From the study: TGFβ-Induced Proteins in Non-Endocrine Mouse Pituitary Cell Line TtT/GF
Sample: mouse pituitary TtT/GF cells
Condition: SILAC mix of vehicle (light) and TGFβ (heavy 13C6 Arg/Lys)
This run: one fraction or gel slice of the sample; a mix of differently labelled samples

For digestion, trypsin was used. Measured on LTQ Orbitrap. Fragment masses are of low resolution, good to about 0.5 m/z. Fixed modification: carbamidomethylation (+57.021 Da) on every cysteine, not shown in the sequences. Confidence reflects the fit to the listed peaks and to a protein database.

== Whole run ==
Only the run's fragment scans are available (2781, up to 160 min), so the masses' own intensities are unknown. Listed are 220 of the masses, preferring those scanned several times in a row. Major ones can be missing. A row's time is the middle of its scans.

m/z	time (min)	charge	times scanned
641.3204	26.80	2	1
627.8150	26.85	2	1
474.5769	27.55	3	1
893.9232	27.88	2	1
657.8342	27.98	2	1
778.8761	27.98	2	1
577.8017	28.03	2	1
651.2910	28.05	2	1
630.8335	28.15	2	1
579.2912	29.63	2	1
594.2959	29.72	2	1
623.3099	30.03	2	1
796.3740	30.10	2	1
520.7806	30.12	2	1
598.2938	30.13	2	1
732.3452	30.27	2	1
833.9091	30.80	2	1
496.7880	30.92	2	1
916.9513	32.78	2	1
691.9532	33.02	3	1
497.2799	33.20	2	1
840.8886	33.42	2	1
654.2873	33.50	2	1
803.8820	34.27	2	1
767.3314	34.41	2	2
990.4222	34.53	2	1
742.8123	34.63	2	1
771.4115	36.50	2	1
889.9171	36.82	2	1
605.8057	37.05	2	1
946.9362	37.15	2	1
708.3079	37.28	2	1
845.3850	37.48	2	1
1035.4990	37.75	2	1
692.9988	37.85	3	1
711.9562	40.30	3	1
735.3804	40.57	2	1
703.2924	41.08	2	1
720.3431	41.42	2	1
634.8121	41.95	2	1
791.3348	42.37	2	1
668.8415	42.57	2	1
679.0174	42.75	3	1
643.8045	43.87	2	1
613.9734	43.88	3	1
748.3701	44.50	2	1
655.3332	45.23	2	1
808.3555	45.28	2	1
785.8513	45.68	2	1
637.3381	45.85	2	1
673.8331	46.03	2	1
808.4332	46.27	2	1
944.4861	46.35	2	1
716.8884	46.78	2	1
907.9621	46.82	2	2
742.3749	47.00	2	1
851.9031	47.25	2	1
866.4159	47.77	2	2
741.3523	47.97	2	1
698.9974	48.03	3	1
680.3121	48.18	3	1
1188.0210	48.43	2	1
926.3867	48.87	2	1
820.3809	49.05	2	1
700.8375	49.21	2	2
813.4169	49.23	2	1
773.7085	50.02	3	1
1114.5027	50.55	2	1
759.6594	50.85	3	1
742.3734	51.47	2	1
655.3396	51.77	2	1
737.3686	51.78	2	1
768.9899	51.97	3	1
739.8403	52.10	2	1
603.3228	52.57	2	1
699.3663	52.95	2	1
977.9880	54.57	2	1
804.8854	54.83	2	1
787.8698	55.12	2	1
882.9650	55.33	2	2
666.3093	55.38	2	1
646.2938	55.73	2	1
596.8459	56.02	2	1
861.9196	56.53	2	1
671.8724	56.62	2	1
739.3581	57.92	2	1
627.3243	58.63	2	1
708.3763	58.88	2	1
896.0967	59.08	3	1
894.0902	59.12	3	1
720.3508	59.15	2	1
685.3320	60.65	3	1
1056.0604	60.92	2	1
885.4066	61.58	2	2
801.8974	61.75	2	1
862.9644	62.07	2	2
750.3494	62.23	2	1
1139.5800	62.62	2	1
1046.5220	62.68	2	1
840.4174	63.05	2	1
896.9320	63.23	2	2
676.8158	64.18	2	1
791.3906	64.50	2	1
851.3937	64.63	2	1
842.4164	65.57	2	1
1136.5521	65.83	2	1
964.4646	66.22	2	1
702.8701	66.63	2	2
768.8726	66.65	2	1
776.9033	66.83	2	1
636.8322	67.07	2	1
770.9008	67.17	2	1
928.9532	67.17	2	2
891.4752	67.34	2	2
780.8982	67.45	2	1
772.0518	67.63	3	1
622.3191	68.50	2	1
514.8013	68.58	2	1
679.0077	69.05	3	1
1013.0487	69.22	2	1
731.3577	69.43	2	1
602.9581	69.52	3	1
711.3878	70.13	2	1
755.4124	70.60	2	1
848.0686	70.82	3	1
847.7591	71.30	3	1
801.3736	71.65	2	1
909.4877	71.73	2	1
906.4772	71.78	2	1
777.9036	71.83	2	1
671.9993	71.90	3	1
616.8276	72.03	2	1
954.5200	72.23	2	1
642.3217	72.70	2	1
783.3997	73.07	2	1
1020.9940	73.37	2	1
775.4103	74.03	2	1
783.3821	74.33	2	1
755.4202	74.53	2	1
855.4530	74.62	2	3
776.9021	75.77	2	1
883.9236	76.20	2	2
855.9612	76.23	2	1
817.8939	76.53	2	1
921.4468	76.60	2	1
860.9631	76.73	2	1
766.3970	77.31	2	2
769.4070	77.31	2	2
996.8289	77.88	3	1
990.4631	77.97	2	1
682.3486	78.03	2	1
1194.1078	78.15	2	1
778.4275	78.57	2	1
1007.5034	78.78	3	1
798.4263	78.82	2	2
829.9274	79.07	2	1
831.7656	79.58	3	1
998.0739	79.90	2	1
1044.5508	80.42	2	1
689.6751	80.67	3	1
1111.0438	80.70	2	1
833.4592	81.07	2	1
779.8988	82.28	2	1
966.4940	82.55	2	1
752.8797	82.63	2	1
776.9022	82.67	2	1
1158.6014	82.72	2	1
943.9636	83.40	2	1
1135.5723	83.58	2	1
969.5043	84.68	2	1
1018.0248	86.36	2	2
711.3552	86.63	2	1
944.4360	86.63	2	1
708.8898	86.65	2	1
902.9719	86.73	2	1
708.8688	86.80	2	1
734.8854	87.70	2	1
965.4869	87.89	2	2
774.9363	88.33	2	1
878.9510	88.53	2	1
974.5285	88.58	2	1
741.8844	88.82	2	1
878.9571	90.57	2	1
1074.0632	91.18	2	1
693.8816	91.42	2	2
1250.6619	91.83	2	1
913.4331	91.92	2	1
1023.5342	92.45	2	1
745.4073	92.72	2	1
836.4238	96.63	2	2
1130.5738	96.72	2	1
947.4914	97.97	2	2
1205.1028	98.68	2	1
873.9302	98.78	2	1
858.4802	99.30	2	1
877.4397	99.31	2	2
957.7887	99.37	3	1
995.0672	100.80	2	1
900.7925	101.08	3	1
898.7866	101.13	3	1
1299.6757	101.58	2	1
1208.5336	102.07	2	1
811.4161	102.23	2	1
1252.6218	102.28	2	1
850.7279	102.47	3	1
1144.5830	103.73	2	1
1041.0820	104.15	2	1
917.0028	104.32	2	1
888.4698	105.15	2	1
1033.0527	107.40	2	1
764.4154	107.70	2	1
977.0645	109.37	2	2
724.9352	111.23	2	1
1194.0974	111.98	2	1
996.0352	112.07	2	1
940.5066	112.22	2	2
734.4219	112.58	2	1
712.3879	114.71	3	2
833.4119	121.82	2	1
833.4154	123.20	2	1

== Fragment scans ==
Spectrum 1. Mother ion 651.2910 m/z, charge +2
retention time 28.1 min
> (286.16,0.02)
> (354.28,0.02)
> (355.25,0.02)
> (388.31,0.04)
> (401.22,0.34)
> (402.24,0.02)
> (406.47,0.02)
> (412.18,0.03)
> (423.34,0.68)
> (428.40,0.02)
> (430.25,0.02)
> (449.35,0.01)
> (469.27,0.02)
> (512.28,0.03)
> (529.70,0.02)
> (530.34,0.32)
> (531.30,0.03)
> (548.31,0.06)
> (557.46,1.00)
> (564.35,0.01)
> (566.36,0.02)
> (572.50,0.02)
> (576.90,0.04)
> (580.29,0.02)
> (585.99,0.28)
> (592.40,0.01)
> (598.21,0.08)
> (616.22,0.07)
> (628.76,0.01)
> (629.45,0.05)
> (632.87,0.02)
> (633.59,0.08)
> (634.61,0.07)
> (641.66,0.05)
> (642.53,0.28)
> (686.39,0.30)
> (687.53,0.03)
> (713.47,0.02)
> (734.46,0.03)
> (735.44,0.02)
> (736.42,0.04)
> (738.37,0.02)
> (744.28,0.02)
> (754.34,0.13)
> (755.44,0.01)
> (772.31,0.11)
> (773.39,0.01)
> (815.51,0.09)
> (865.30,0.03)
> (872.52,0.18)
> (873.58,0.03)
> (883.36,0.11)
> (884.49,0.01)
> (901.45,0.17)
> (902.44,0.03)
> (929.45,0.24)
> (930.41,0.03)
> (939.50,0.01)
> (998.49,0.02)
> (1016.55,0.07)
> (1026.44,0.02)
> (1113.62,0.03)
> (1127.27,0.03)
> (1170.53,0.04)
Peaks accounted for:
b(4)-H2O	355.25
y(3)	401.22
b(5)-H2O	412.18
b(5)	430.25
b(6)-H2O	469.27
y(4)-H2O	512.28
y(4)	530.34
y(4) iso1	531.30
y(11)++	557.46
y(12)++	585.99
b(7)-H2O	598.21
b(7)	616.22
y(5)	629.45
parent-H2O++	642.53
y(6)	686.39
y(6) iso1	687.53
b(9)-H2O	754.34
b(9)-H2O iso1	755.44
b(9)	772.31
b(9) iso1	773.39
y(7)	815.51
y(8)	872.52
y(8) iso1	873.58
b(10)-H2O	883.36
b(10)-H2O iso1	884.49
b(10)	901.45
b(10) iso1	902.44
y(9)	929.45
y(9) iso1	930.41
y(10)	1016.55
y(11)	1113.62
y(12)	1170.53
Candidate peptides: {"MGPSGGEGVEPER": "confident"}
Protein: LIM and SH3 domain protein 1 (Lasp1, Q61792)

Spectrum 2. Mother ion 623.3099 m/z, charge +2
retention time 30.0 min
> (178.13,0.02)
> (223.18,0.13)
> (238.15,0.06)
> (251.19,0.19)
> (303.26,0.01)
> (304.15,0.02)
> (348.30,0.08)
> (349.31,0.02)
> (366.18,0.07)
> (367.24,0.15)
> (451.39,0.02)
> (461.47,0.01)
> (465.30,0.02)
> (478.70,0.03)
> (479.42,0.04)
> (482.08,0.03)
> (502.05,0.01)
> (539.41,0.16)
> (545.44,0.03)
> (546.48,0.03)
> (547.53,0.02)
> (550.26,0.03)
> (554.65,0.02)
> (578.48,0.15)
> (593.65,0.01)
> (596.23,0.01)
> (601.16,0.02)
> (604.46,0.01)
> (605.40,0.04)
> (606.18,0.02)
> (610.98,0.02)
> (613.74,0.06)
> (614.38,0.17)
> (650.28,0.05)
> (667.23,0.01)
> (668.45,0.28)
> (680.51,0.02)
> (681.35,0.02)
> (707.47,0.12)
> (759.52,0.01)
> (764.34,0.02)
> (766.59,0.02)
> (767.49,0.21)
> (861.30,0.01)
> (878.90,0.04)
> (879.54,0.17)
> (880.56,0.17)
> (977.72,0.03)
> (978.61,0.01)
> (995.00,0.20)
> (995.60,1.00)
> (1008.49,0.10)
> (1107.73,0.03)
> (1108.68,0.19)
Peaks accounted for:
a(2)	223.18
y(2)	238.15
b(2)	251.19
b(3)-H2O	348.30
b(3)	366.18
y(3)	367.24
b(4)	479.42
y(5)	539.41
b(5)	578.48
parent-H2O++	614.38
y(6)	668.45
b(6)	707.47
y(7)	767.49
b(8)	879.54
y(8)	880.56
y(9)-H2O	977.72
y(9)	995.60
b(9)	1008.49
y(10)	1108.68
Candidate peptides: {"HIDLVEGDEGR[+6.0201]": "confident"}
Protein: Hexokinase-1 (Hk1, P17710)

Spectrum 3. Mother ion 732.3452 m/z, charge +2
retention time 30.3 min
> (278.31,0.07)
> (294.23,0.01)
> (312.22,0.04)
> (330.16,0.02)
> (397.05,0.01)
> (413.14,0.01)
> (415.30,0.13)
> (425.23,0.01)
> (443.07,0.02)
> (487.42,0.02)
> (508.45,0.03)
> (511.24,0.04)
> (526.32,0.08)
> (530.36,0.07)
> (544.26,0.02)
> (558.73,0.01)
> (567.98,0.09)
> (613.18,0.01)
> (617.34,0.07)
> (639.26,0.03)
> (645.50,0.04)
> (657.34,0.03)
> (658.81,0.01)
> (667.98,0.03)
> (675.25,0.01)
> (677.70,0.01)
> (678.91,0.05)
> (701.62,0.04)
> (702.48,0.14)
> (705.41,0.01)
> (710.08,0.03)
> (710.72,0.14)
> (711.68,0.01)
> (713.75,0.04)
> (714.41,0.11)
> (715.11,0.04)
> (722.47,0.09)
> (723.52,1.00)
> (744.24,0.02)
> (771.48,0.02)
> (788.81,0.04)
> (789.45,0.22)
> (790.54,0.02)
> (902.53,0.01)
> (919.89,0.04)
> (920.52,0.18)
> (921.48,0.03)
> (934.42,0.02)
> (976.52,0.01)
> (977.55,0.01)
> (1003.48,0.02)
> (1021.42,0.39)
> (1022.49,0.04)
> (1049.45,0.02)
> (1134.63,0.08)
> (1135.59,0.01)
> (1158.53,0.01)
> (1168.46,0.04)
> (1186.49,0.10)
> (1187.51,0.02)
Peaks accounted for:
y(2)	278.31
b(3)-H2O	312.22
b(3)	330.16
y(3)	415.30
y(9)++	511.24
b(5)-H2O	526.32
y(4)	530.36
b(5)	544.26
y(10)++	567.98
y(11)++	617.34
y(5)	645.50
b(6)-H2O	657.34
y(12)++	667.98
y(6)	702.48
parent-H2O++	723.52
y(7)-H2O	771.48
y(7)	789.45
y(7) iso1	790.54
y(8)	920.52
y(8) iso1	921.48
b(9)	934.42
y(9)	1021.42
y(9) iso1	1022.49
y(10)	1134.63
y(10) iso1	1135.59
b(11)	1186.49
b(11) iso1	1187.51
Candidate peptides: {"ETVITMSGDDHPR[+6.0201]": "confident"}
Protein: Prolow-density lipoprotein receptor-related protein 1 (Lrp1, Q91ZX7)

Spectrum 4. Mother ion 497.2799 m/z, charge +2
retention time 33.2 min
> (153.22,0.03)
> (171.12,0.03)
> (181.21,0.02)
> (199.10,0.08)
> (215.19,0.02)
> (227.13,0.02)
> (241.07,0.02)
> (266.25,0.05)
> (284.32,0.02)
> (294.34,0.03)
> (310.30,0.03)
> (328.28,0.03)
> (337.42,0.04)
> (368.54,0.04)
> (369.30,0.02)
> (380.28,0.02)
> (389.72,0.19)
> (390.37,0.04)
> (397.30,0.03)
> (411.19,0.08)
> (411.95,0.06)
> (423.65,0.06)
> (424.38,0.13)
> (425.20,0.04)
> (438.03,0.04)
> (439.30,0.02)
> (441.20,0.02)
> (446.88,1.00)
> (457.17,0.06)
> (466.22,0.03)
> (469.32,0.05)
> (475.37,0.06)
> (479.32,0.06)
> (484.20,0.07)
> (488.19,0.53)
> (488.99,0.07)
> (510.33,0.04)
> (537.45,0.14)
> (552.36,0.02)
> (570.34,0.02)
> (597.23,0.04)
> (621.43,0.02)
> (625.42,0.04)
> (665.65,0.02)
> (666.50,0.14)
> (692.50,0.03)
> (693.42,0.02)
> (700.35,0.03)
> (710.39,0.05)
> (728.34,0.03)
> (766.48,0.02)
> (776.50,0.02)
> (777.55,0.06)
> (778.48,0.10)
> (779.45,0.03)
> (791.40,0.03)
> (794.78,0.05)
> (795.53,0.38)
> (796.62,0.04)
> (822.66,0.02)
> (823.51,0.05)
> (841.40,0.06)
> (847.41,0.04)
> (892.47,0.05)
Peaks accounted for:
y(1)	153.22
a(2)	171.12
b(2)-H2O	181.21
b(2)	199.10
y(2)	266.25
b(3)-H2O	310.30
b(3)	328.28
y(3)	337.42
y(7)-H2O++ or y(7)-NH3++	389.72
y(4)	424.38
y(4) iso1	425.20
b(4)-H2O	439.30
y(8)++	446.88
b(4)	457.17
parent-H2O++	488.19
y(5)	537.45
b(5)-H2O	552.36
b(5)	570.34
y(6)	666.50
b(7)-H2O	710.39
b(7)	728.34
y(7)-H2O	777.55
y(7)-NH3	778.48
y(7)-NH3 iso1	779.45
y(7)	795.53
y(7) iso1	796.62
b(8)-H2O	823.51
b(8)	841.40
y(8)	892.47
Candidate peptides: {"TPEELSAIK[+6.0201]": "confident"}
Protein: Annexin A5 (Anxa5, P48036)

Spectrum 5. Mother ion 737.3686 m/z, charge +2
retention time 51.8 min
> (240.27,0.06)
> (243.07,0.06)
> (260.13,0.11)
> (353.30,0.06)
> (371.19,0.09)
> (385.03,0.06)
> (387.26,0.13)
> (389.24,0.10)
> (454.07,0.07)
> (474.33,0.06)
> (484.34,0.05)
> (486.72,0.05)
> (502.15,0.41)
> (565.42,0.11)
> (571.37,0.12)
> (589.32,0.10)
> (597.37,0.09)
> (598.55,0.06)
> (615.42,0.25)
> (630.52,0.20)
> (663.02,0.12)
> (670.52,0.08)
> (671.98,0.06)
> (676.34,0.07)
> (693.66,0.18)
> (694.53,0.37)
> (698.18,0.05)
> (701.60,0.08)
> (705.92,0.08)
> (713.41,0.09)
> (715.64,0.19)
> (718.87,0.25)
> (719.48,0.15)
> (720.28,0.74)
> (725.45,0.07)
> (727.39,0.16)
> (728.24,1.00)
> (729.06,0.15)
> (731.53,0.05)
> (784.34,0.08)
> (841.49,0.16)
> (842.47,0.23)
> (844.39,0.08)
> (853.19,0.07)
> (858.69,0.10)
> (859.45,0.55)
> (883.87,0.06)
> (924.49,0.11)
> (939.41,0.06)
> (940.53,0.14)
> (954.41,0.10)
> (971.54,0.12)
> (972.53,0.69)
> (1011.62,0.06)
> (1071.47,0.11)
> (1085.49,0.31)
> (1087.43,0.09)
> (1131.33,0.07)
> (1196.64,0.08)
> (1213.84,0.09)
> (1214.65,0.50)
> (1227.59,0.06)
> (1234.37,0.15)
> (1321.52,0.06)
Peaks accounted for:
y(2)	240.27
b(2)-NH3	243.07
b(2)	260.13
b(3)-H2O	371.19
y(3)	387.26
b(3)	389.24
a(4)	474.33
y(4) or b(4)	502.15
b(5)-H2O	597.37
b(5)	615.42
y(5)	630.52
y(11)-H2O++	663.02
y(11)++	671.98
y(6)-H2O	713.41
b(6)-H2O	725.45
parent-H2O++	728.24
y(6)	731.53
y(7)-H2O	841.49
y(7)-NH3	842.47
b(7)	844.39
y(7)	859.45
b(8)-H2O or y(8)-H2O	954.41
y(8)	972.53
y(9)	1085.49
b(9)	1087.43
y(10)-H2O	1196.64
y(10)	1214.65
b(10)	1234.37
b(11)	1321.52
Candidate peptides: {"MQELLQTQDFSK[+6.0201]": "confident"}
Protein: EH domain-containing protein 1 (Ehd1, Q9WVK4)

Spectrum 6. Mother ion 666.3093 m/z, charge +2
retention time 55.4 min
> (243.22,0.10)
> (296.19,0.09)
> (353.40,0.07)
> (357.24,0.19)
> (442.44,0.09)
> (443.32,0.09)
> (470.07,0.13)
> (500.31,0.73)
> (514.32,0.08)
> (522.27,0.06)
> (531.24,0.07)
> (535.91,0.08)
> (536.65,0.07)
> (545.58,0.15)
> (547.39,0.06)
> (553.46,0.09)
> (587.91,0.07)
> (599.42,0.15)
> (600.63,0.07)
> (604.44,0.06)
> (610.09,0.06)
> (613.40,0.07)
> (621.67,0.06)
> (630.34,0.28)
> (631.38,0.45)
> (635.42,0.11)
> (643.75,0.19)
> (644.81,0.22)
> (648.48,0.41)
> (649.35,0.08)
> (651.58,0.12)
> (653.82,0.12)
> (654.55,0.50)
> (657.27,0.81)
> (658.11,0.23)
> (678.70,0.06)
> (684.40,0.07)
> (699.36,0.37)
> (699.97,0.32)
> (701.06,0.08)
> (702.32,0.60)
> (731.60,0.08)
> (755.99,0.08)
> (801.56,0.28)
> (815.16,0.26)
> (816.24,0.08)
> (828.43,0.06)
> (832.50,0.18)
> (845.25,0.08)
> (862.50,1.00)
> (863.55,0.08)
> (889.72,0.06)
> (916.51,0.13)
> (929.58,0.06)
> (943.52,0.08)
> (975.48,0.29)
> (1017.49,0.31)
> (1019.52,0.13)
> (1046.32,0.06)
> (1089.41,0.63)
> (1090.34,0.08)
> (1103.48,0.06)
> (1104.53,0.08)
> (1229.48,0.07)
Peaks accounted for:
b(2)	243.22
y(2)	296.19
b(3)	357.24
y(3)	443.32
y(4)	500.31
y(9)++	545.58
y(10)++	610.09
b(5)	630.34
y(5)	631.38
parent-H2O++	657.27
y(6)	702.32
b(7)	832.50
y(7)	862.50
y(7) iso1	863.55
y(8)	975.48
b(9)-NH3	1019.52
y(9)	1089.41
y(9) iso1	1090.34
Candidate peptides: {"IENLCAMGFDR[+6.0201]": "confident"}
Protein: Ubiquitin-conjugating enzyme E2 K (Ube2k, P61087)

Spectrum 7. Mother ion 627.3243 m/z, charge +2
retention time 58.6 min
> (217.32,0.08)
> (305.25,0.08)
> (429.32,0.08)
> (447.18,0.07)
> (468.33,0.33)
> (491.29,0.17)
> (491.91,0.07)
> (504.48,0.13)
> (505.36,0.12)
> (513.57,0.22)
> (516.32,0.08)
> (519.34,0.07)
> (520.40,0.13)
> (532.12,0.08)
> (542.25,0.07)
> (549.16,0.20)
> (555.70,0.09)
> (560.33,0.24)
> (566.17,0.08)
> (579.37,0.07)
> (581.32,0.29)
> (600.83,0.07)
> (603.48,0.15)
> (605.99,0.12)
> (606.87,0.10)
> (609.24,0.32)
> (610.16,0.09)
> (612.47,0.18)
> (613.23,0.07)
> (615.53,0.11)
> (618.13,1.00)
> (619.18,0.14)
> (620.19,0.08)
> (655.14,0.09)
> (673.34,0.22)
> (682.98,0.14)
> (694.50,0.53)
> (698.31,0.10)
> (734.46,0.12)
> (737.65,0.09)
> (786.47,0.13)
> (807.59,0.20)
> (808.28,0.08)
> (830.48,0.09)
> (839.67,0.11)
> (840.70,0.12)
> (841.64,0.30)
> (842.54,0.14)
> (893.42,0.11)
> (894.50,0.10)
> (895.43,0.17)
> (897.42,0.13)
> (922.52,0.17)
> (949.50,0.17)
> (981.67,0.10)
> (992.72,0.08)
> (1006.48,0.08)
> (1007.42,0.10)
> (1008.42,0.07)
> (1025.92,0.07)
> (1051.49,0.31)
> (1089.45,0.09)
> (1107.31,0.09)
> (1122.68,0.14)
Peaks accounted for:
y(3)	305.25
b(4)-H2O	429.32
b(4)	447.18
y(4)	468.33
b(5)-H2O	542.25
b(5)	560.33
y(5)	581.32
parent-H2O++	618.13
b(6)	673.34
y(6)	694.50
b(7)	786.47
y(7)	807.59
y(8)	922.52
b(8)	949.50
b(9)	1006.48
y(9)	1051.49
y(10)	1122.68
Candidate peptides: {"MAEDLILYGTK": "confident"}
Protein: Argininosuccinate lyase (Asl, Q91YI0)

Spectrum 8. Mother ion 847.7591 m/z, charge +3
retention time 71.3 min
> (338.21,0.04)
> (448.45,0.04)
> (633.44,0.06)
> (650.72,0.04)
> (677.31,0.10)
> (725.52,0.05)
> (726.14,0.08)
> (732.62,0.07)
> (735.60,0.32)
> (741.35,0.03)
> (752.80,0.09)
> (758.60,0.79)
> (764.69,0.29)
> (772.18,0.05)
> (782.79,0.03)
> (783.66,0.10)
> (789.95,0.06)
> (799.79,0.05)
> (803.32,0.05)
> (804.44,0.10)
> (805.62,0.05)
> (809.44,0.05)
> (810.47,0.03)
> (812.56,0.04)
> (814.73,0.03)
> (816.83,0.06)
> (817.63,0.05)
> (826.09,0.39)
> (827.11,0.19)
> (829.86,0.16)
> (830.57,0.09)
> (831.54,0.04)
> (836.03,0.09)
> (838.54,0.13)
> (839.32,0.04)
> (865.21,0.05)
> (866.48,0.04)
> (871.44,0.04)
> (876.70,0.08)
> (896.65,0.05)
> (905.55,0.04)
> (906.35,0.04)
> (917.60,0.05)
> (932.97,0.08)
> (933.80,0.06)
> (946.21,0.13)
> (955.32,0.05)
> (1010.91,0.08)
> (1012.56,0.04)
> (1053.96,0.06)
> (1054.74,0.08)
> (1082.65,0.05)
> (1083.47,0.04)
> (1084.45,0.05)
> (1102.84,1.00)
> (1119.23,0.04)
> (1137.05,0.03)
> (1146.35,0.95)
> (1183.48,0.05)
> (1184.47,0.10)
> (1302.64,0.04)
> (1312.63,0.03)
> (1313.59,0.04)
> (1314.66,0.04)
Peaks accounted for:
b(3)	338.21
y(5)	633.44
b(6)	677.31
b(13)++	726.14
y(20)+++	735.60
y(14)++	758.60
y(21)+++	764.69
y(7)	803.32
b(8)-H2O	871.44
y(16)++	876.70
b(17)++	905.55
y(8)	917.60
y(17)++	932.97
b(18)-H2O++	946.21
b(19)-H2O++ or b(19)-NH3++	1010.91
y(19)++	1053.96
y(20)++	1102.84
y(21)++	1146.35
Candidate peptides: {"SYSPELIVHPVLDSSNAVEEVEK": "confident"}
Protein: ATP-dependent (S)-NAD(P)H-hydrate dehydratase (Naxd, Q9CZ42)

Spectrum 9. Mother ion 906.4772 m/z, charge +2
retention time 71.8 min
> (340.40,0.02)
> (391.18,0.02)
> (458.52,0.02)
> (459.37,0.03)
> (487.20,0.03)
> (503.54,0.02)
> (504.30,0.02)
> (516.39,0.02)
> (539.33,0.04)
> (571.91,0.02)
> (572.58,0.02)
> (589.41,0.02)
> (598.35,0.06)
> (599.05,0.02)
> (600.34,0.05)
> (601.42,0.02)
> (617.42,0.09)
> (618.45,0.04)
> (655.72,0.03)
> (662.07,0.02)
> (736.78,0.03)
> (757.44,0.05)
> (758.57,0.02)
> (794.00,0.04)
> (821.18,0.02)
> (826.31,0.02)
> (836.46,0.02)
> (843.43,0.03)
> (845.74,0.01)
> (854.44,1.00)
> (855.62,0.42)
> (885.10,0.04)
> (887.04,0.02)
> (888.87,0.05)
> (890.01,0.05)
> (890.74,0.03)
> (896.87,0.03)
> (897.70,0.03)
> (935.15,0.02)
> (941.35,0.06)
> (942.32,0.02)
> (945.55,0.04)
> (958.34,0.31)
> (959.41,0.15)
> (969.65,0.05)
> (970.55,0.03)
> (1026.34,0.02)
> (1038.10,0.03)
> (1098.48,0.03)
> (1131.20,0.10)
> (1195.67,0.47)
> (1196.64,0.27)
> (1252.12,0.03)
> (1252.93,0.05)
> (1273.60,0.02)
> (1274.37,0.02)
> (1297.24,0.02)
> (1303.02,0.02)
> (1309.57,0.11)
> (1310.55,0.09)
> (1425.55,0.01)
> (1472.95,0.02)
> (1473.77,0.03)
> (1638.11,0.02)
Peaks accounted for:
y(4)	516.39
a(5)	589.41
y(11)++	598.35
b(5)-NH3	600.34
b(5)-NH3 iso1	601.42
b(5)	617.42
b(5) iso1	618.45
y(13)++	736.78
y(7)	757.44
y(7) iso1	758.57
b(7)	843.43
y(8)	854.44
y(8) iso1	855.62
parent-H2O++	897.70
b(8)-NH3	941.35
b(8)-NH3 iso1	942.32
b(8)	958.34
b(8) iso1	959.41
y(9)	969.65
y(9) iso1	970.55
y(10)	1098.48
y(11)	1195.67
y(11) iso1	1196.64
y(12)	1309.57
y(12) iso1	1310.55
Candidate peptides: {"LLIYNPEDPPGSEVLR": "confident"}
Protein: Serum paraoxonase/lactonase 3 (Pon3, Q62087)

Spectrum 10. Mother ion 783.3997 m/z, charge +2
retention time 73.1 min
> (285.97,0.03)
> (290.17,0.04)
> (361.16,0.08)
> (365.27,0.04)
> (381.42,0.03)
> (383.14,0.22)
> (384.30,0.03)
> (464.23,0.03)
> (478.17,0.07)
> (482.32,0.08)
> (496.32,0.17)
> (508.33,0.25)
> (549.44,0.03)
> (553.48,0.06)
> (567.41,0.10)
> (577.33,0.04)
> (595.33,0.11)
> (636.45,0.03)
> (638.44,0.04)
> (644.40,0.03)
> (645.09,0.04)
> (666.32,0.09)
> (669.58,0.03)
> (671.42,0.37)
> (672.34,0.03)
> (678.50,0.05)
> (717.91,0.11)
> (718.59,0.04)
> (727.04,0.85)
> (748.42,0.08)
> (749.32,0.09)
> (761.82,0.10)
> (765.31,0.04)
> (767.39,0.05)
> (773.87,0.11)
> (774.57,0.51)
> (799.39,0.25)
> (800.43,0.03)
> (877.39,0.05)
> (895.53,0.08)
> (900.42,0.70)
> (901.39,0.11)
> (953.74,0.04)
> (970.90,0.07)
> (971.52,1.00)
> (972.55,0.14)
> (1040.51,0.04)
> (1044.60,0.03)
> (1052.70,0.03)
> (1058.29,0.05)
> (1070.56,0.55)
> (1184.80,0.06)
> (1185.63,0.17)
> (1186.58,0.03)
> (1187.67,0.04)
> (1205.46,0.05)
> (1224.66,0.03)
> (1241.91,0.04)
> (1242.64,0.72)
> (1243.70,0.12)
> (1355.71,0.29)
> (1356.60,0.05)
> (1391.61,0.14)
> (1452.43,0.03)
Peaks accounted for:
y(2)	290.17
y(3)	361.16
b(4)	381.42
b(5)	496.32
y(4)	508.33
a(6)	567.41
b(6)-H2O	577.33
b(6)	595.33
a(7)	638.44
b(7)	666.32
y(5)	671.42
y(5) iso1	672.34
y(12)++	678.50
y(13)-H2O++	717.91
y(13)++	727.04
b(8)-H2O	749.32
b(8)	767.39
parent-H2O++	774.57
y(6)	799.39
y(6) iso1	800.43
b(9)	895.53
y(7)	900.42
y(7) iso1	901.39
y(8)	971.52
y(8) iso1	972.55
b(10)-H2O	1040.51
y(9)	1070.56
y(10)	1185.63
y(10) iso1	1186.58
b(11)-H2O	1187.67
y(11)-H2O	1224.66
y(11)	1242.64
y(11) iso1	1243.70
y(12)	1355.71
y(12) iso1	1356.60
b(13)	1391.61
Candidate peptides: {"LPIGDVATQYFADR": "confident"}
Protein: T-complex protein 1 subunit eta (Cct7, P80313)

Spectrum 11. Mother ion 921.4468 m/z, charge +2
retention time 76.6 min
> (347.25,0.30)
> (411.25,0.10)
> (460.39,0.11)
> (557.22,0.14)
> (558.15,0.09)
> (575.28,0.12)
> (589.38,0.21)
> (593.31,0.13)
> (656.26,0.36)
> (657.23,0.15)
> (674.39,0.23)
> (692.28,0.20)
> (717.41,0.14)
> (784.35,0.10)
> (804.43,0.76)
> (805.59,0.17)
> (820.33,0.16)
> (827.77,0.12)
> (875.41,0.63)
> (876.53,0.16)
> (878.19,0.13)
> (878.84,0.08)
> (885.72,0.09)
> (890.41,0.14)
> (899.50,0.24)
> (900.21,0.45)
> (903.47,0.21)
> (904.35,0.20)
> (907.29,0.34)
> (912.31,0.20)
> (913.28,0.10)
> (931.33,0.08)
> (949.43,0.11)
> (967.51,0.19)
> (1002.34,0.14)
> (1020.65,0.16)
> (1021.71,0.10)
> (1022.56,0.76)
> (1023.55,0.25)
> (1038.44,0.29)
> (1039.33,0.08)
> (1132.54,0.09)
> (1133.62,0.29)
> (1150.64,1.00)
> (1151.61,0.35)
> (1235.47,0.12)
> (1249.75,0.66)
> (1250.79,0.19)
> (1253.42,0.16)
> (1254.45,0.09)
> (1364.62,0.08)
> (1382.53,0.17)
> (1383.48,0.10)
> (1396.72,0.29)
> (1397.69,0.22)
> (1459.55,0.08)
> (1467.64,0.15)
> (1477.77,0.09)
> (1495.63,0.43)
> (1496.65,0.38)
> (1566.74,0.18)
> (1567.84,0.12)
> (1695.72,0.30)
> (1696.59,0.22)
Peaks accounted for:
y(3)	347.25
y(4)	460.39
b(6)-H2O	575.28
y(5)	589.38
b(6)	593.31
b(7)-H2O	674.39
b(7)	692.28
y(6)	717.41
y(7)	804.43
y(7) iso1	805.59
b(8)	820.33
y(15)++	827.77
y(8)	875.41
y(8) iso1	876.53
y(16)++	878.19
parent-H2O++	912.31
b(9)-H2O	949.43
b(9)	967.51
y(9)	1022.56
y(9) iso1	1023.55
b(10)	1038.44
b(10) iso1	1039.33
y(10)-H2O	1132.54
y(10)-NH3	1133.62
y(10)	1150.64
y(10) iso1	1151.61
b(12)-H2O	1235.47
y(11)	1249.75
y(11) iso1	1250.79
b(12)	1253.42
b(12) iso1	1254.45
b(13)-H2O	1364.62
b(13)	1382.53
b(13) iso1	1383.48
y(12)	1396.72
y(12) iso1	1397.69
y(13)	1467.64
b(14)-H2O	1477.77
b(14)	1495.63
b(14) iso1	1496.65
b(15)	1566.74
b(15) iso1	1567.84
b(16)	1695.72
b(16) iso1	1696.59
Candidate peptides: {"STGEAFVQFASQEIAEK": "confident"}
Protein: Heterogeneous nuclear ribonucleoprotein H (Hnrnph1, O35737) (or a close relative)

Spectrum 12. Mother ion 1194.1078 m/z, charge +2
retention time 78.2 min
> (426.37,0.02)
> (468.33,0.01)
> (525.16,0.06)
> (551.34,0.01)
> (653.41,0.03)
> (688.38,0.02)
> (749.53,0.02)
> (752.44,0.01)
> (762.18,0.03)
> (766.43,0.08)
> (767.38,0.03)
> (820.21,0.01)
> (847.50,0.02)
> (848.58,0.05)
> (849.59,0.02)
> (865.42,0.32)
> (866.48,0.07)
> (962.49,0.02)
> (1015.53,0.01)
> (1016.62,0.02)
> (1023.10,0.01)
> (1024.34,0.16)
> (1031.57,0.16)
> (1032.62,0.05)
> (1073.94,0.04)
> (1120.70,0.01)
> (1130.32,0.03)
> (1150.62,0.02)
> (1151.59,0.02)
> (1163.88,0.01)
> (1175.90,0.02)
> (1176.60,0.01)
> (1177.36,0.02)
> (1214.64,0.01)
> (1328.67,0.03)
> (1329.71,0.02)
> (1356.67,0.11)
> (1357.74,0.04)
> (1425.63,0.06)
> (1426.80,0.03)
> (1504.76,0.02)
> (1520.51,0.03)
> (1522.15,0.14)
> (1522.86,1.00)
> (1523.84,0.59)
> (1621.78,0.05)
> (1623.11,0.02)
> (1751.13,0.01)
Peaks accounted for:
y(4)	525.16
y(5)	688.38
y(13)++	762.18
b(8)	766.43
b(8) iso1	767.38
b(9)-H2O	847.50
b(9)-NH3	848.58
b(9)-NH3 iso1	849.59
b(9)	865.42
b(9) iso1	866.48
b(10)	962.49
y(18)++	1024.34
y(8)	1031.57
y(8) iso1	1032.62
b(14)	1356.67
b(14) iso1	1357.74
y(12)	1425.63
y(12) iso1	1426.80
y(13)	1522.86
y(13) iso1	1523.84
y(14)	1621.78
Candidate peptides: {"GAIVPAQEVPPPTVPMDYSWAR[+6.0201]": "confident"}
Protein: ATP-citrate synthase (Acly, Q91V92)

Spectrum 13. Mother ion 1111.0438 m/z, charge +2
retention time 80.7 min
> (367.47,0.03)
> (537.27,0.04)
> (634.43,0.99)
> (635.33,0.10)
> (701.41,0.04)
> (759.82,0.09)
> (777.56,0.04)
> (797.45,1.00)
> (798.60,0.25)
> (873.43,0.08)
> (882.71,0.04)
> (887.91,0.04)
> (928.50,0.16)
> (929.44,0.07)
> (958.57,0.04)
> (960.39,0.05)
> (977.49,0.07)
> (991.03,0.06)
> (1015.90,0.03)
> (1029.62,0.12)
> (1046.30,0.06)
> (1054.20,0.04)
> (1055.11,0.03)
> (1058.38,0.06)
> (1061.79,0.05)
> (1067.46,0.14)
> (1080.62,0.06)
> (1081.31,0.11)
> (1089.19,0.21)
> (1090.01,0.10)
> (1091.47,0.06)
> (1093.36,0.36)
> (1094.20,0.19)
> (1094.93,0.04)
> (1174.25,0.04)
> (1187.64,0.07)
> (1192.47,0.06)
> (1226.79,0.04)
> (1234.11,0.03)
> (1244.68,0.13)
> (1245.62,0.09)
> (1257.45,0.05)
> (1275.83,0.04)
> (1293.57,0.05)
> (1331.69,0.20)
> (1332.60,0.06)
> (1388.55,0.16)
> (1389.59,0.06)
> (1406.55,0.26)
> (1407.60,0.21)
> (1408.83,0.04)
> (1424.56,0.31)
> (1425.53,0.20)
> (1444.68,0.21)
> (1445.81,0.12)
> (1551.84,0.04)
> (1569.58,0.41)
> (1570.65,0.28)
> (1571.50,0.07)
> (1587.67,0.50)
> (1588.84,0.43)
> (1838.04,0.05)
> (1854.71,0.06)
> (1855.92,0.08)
Peaks accounted for:
y(5)	537.27
y(6)	634.43
y(6) iso1	635.33
b(7)	777.56
y(7)	797.45
y(7) iso1	798.60
b(8)-NH3	873.43
y(8)	928.50
y(8) iso1	929.44
b(9)-NH3	960.39
b(9)	977.49
y(9)	1029.62
b(11)	1091.47
y(11)	1187.64
b(12)	1192.47
y(12)	1244.68
y(12) iso1	1245.62
b(13)	1293.57
y(13)	1331.69
y(13) iso1	1332.60
b(14)-H2O	1406.55
b(14)-H2O iso1	1407.60
b(14)	1424.56
b(14) iso1	1425.53
y(14)	1444.68
y(14) iso1	1445.81
b(15)	1587.67
b(15) iso1	1588.84
b(18)-NH3	1838.04
Candidate peptides: {"DLYANTVLSGGTTMYPGIADR[+6.0201]": "possible", "DLYANTVLSGGTTMYPGLADR[+6.0201]": "possible"}
Mass alone cannot separate the I and L versions.
Protein: Actin, cytoplasmic 2 (Actg1, P63260) (or a close relative)

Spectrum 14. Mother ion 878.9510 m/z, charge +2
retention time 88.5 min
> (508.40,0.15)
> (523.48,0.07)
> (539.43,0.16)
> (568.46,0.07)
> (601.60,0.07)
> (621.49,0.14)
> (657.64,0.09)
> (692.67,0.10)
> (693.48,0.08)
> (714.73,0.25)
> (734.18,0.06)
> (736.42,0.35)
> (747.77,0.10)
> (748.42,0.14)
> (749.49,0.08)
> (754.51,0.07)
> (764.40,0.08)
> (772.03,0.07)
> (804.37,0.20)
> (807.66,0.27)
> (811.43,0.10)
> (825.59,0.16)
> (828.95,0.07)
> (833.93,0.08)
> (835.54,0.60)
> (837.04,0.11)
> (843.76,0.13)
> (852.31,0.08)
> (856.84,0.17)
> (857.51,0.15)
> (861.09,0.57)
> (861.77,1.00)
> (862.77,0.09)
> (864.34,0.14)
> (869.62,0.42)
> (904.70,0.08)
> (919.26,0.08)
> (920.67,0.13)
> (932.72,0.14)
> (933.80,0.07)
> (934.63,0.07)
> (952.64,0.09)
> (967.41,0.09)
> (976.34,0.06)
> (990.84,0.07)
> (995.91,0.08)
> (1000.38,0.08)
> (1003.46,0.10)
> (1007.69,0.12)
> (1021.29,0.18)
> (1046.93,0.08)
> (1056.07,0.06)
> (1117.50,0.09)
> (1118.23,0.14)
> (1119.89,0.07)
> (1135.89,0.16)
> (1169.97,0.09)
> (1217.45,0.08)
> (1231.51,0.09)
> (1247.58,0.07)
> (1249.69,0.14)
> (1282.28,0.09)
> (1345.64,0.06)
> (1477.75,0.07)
Peaks accounted for:
y(4)	508.40
y(10)++	568.46
y(5)	621.49
y(6)	736.42
y(7)	807.66
parent-H2O++	869.62
y(8)	920.67
b(9)-H2O	1003.46
y(9)	1007.69
y(10)	1135.89
b(11)	1249.69
b(12)-H2O	1345.64
b(13)	1477.75
Candidate peptides: {"MTELFQSLADLNNVR[+6.0201]": "confident"}
Protein: Utrophin (Utrn, E9Q6R7)

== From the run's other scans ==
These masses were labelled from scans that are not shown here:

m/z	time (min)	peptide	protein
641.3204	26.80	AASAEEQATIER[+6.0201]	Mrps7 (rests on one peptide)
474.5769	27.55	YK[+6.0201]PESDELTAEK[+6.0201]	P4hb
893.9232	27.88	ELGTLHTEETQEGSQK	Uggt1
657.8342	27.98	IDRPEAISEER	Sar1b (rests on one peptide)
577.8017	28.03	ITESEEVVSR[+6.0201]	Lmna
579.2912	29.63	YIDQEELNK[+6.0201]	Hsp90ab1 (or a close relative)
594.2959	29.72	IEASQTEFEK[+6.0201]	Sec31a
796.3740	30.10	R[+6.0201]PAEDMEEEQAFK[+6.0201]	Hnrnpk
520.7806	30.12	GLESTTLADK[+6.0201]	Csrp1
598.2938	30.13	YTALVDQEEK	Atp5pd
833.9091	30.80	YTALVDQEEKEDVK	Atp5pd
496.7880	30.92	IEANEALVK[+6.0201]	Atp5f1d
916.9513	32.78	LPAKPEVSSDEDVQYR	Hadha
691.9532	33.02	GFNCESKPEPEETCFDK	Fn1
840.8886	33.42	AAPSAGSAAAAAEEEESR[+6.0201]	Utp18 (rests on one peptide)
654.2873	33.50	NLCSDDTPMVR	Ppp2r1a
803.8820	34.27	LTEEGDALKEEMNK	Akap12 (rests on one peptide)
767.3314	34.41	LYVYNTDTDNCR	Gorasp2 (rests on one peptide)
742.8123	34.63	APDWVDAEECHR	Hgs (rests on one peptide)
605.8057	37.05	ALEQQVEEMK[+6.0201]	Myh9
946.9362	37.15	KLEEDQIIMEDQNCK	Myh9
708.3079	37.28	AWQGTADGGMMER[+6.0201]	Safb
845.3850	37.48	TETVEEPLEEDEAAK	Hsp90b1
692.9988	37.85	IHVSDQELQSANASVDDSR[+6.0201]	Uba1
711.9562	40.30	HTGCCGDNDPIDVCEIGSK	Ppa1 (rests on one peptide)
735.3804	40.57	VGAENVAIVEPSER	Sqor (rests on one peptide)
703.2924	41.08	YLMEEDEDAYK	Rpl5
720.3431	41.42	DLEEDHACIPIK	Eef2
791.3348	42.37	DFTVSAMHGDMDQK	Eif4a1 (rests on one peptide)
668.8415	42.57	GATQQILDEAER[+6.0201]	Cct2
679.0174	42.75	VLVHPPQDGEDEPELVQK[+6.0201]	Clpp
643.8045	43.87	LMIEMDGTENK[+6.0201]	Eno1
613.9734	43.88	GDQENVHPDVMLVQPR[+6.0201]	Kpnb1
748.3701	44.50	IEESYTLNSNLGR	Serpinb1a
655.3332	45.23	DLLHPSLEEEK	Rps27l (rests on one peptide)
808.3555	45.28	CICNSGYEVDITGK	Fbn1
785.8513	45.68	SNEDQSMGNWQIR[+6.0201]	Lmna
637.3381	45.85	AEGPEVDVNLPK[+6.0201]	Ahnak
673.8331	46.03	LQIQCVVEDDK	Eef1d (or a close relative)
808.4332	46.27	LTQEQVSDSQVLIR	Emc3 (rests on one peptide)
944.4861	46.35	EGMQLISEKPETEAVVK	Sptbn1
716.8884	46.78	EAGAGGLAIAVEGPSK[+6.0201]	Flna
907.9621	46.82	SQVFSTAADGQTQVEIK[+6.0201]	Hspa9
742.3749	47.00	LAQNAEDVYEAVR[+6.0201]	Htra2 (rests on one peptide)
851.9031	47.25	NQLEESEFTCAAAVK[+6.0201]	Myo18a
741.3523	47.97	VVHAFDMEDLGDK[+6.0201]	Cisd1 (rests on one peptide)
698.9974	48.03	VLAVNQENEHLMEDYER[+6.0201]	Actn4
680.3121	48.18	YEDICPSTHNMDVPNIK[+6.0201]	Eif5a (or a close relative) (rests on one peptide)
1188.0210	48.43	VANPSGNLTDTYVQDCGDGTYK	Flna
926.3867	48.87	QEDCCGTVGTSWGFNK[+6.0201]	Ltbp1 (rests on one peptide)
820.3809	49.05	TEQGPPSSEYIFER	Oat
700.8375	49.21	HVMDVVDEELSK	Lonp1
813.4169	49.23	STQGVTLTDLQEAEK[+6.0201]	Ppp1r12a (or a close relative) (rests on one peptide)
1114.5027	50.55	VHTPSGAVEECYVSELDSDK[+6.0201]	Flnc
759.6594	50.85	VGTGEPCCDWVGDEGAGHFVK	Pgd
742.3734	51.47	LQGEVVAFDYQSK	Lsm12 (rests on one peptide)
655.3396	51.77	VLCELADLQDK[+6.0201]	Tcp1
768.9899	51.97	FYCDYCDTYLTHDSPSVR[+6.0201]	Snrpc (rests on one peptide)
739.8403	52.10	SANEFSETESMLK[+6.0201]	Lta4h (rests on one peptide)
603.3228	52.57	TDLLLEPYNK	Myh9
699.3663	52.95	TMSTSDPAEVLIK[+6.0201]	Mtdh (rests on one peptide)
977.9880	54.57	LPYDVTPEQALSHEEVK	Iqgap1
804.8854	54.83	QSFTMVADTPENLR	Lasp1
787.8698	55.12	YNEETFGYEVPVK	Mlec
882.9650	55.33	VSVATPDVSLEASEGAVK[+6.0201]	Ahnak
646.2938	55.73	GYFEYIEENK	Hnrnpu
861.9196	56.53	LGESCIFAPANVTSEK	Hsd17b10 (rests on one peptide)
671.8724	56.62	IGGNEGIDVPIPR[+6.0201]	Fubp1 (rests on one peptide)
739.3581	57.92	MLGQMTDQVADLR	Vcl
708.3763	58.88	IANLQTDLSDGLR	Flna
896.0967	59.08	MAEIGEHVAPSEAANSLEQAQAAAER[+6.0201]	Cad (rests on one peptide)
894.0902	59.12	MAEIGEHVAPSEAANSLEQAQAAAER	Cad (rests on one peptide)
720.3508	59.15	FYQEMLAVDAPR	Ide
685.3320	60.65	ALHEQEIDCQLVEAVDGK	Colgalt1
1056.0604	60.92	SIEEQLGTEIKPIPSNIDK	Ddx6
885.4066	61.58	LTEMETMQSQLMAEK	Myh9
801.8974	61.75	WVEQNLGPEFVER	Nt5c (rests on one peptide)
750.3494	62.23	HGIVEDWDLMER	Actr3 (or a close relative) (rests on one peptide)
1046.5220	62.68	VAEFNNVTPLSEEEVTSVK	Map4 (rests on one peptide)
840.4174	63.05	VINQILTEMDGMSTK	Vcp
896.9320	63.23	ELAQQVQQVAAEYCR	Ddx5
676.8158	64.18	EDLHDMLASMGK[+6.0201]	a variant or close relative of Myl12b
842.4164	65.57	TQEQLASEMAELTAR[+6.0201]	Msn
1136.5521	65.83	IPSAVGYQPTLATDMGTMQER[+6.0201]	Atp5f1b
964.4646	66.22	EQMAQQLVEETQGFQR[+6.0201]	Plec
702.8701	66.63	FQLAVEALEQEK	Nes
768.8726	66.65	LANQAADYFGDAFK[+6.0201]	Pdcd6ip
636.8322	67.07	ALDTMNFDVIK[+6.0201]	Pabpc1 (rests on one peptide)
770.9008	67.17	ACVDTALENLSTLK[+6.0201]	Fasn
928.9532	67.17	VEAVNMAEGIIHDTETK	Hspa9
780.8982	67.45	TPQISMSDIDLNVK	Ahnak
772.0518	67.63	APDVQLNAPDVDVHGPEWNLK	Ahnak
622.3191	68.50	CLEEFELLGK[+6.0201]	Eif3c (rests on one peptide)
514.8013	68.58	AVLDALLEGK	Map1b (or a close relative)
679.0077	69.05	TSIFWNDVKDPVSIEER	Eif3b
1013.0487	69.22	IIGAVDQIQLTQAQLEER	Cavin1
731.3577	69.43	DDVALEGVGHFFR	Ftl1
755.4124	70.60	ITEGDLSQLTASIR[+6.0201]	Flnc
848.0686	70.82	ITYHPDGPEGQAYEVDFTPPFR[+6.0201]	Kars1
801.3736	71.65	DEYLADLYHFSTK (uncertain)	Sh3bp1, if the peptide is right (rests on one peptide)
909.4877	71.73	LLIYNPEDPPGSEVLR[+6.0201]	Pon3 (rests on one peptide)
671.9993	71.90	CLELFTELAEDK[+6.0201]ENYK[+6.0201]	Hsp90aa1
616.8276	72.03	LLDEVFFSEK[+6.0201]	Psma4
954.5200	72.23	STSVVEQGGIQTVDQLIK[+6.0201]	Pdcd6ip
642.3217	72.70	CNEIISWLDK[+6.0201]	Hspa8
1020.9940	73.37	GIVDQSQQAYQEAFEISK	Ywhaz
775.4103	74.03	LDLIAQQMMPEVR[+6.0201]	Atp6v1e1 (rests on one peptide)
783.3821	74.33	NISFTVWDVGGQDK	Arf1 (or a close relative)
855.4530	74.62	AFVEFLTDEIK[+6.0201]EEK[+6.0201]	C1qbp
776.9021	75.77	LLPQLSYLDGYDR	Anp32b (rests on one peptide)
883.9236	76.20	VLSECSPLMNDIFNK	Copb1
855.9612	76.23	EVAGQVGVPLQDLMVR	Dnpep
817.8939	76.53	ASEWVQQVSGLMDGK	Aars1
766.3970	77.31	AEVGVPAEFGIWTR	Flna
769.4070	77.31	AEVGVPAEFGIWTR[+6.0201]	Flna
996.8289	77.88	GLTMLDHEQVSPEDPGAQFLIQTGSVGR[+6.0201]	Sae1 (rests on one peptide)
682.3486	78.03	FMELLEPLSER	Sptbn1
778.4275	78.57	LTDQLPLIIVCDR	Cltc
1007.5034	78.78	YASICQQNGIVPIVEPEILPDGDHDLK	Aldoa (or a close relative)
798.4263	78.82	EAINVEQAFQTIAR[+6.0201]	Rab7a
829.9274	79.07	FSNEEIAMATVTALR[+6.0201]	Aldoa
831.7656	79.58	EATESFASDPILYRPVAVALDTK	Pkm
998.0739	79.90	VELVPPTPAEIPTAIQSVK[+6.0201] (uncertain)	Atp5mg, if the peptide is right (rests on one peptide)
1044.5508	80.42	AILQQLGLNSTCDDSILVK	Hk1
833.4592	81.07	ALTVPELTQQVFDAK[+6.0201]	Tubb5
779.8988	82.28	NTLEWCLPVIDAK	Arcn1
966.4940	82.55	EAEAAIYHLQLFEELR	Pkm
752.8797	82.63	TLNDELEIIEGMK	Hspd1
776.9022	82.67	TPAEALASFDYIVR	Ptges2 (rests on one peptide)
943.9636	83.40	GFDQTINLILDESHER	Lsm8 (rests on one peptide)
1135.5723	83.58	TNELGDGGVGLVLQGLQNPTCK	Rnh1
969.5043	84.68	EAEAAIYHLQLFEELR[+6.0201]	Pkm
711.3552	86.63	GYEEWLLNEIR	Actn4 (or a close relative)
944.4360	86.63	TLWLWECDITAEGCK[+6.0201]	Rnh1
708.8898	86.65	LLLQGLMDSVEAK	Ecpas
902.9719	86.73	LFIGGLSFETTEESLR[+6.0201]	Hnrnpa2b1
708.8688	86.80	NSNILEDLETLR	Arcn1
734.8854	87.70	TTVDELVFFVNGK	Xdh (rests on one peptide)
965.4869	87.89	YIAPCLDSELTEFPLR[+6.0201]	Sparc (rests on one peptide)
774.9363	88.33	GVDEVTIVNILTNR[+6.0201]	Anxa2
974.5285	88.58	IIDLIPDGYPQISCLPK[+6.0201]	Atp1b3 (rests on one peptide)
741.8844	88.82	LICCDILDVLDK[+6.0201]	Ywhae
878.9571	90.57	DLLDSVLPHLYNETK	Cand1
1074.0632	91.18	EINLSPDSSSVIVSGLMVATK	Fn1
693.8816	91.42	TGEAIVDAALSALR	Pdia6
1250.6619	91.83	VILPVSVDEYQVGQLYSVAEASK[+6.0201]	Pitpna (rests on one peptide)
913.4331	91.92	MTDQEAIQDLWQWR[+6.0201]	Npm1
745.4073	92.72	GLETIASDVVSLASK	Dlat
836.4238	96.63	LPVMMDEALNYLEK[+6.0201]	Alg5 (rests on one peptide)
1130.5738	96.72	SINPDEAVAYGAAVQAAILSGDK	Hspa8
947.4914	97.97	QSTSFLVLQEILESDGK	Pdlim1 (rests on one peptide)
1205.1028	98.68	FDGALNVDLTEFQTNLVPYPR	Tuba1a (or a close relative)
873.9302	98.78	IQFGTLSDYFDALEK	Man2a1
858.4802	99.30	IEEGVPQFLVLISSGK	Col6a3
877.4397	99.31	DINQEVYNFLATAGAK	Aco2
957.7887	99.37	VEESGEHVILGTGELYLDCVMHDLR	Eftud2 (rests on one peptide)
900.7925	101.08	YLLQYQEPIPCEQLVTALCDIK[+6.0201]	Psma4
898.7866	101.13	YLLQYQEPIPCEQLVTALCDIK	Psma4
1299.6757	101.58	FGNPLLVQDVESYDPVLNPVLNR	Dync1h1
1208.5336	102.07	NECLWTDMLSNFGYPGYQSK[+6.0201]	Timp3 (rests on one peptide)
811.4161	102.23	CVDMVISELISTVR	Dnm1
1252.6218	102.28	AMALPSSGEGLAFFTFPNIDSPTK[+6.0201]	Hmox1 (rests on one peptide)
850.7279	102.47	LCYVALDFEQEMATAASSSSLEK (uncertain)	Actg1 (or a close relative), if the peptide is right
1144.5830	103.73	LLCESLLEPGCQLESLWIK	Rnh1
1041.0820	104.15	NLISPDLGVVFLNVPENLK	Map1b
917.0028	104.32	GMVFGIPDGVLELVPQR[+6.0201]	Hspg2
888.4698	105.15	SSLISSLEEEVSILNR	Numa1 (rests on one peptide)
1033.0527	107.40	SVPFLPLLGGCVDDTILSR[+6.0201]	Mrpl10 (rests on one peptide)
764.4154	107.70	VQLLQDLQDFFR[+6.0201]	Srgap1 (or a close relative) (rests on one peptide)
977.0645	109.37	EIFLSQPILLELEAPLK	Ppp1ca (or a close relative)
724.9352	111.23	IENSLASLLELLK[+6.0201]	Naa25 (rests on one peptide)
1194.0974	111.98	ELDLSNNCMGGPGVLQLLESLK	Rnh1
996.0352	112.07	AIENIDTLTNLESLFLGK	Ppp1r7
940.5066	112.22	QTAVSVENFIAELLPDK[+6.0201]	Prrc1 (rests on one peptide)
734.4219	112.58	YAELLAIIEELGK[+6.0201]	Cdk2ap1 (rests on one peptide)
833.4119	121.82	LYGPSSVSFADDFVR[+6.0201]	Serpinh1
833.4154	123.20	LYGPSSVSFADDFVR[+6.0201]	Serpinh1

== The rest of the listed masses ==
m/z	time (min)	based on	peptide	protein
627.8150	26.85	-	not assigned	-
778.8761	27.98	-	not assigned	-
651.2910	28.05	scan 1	MGPSGGEGVEPER	Lasp1
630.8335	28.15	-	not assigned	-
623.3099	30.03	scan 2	HIDLVEGDEGR[+6.0201]	Hk1
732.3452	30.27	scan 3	ETVITMSGDDHPR[+6.0201]	Lrp1
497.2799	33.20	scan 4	TPEELSAIK[+6.0201]	Anxa5
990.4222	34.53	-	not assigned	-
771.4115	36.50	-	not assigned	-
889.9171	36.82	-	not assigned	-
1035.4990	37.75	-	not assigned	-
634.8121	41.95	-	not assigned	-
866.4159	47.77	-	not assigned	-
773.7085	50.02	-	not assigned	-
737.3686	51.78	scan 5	MQELLQTQDFSK[+6.0201]	Ehd1
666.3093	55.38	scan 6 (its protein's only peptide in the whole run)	IENLCAMGFDR[+6.0201]	Ube2k (rests on one peptide)
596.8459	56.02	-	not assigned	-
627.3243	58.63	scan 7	MAEDLILYGTK	Asl
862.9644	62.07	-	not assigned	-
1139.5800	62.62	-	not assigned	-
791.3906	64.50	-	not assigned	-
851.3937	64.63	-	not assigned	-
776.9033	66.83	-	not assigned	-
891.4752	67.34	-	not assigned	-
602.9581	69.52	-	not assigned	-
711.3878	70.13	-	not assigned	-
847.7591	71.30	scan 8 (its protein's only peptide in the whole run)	SYSPELIVHPVLDSSNAVEEVEK	Naxd (rests on one peptide)
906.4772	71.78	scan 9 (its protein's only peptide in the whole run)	LLIYNPEDPPGSEVLR	Pon3 (rests on one peptide)
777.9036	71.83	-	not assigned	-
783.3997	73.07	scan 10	LPIGDVATQYFADR	Cct7
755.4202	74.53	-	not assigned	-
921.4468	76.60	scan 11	STGEAFVQFASQEIAEK	Hnrnph1 (or a close relative)
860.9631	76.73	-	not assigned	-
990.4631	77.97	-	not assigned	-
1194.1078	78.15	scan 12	GAIVPAQEVPPPTVPMDYSWAR[+6.0201]	Acly
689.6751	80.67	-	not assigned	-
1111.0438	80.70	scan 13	DLYANTVLSGGTTMYPGIADR[+6.0201] (I or L uncertain)	Actg1 (or a close relative)
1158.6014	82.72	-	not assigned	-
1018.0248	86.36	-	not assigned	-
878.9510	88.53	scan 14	MTELFQSLADLNNVR[+6.0201]	Utrn
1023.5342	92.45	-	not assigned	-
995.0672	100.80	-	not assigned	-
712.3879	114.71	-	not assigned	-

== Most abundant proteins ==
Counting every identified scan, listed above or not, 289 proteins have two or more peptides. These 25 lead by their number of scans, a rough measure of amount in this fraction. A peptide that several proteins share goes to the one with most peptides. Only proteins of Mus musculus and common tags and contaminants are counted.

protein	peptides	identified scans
Actin, cytoplasmic 2 (Actg1, P63260) (or a close relative)	4	77
Vimentin (Vim, P20152)	7	53
Myosin-9 (Myh9, Q8VDD5)	23	40
Plectin (Plec, Q9QXS1)	24	38
AHNAK nucleoprotein (Ahnak, E9Q616)	19	33
Filamin-A (Flna, Q8BTM8)	16	33
Alpha-enolase (Eno1, P17182)	6	29
Nestin (Nes, Q6P5H2)	13	28
Ras GTPase-activating-like protein IQGAP1 (Iqgap1, Q9JKF1)	12	22
Pyruvate kinase PKM (Pkm, P52480)	7	20
Fibronectin (Fn1, P11276)	9	19
Alpha-actinin-4 (Actn4, P57780)	9	18
60 kDa heat shock protein, mitochondrial (Hspd1, P63038)	7	15
Protein disulfide-isomerase (P4hb, P09103)	6	15
Prelamin-A/C (Lmna, P48678)	9	14
Stress-70 protein, mitochondrial (Hspa9, P38647)	5	14
Transitional endoplasmic reticulum ATPase (Vcp, Q01853)	7	13
Prolow-density lipoprotein receptor-related protein 1 (Lrp1, Q91ZX7)	9	12
Spectrin beta chain, non-erythrocytic 1 (Sptbn1, Q62261)	8	12
Filamin-C (Flnc, Q8VHX6)	8	12
Aconitate hydratase, mitochondrial (Aco2, Q99KI0)	5	12
Ribonuclease inhibitor (Rnh1, Q91VI7)	7	11
Prolyl 4-hydroxylase subunit alpha-1 (P4ha1, Q60715)	6	11
ATP synthase F(1) complex catalytic subunit beta, mitochondrial (Atp5f1b, P56480)	6	11
Annexin A5 (Anxa5, P48036)	5	11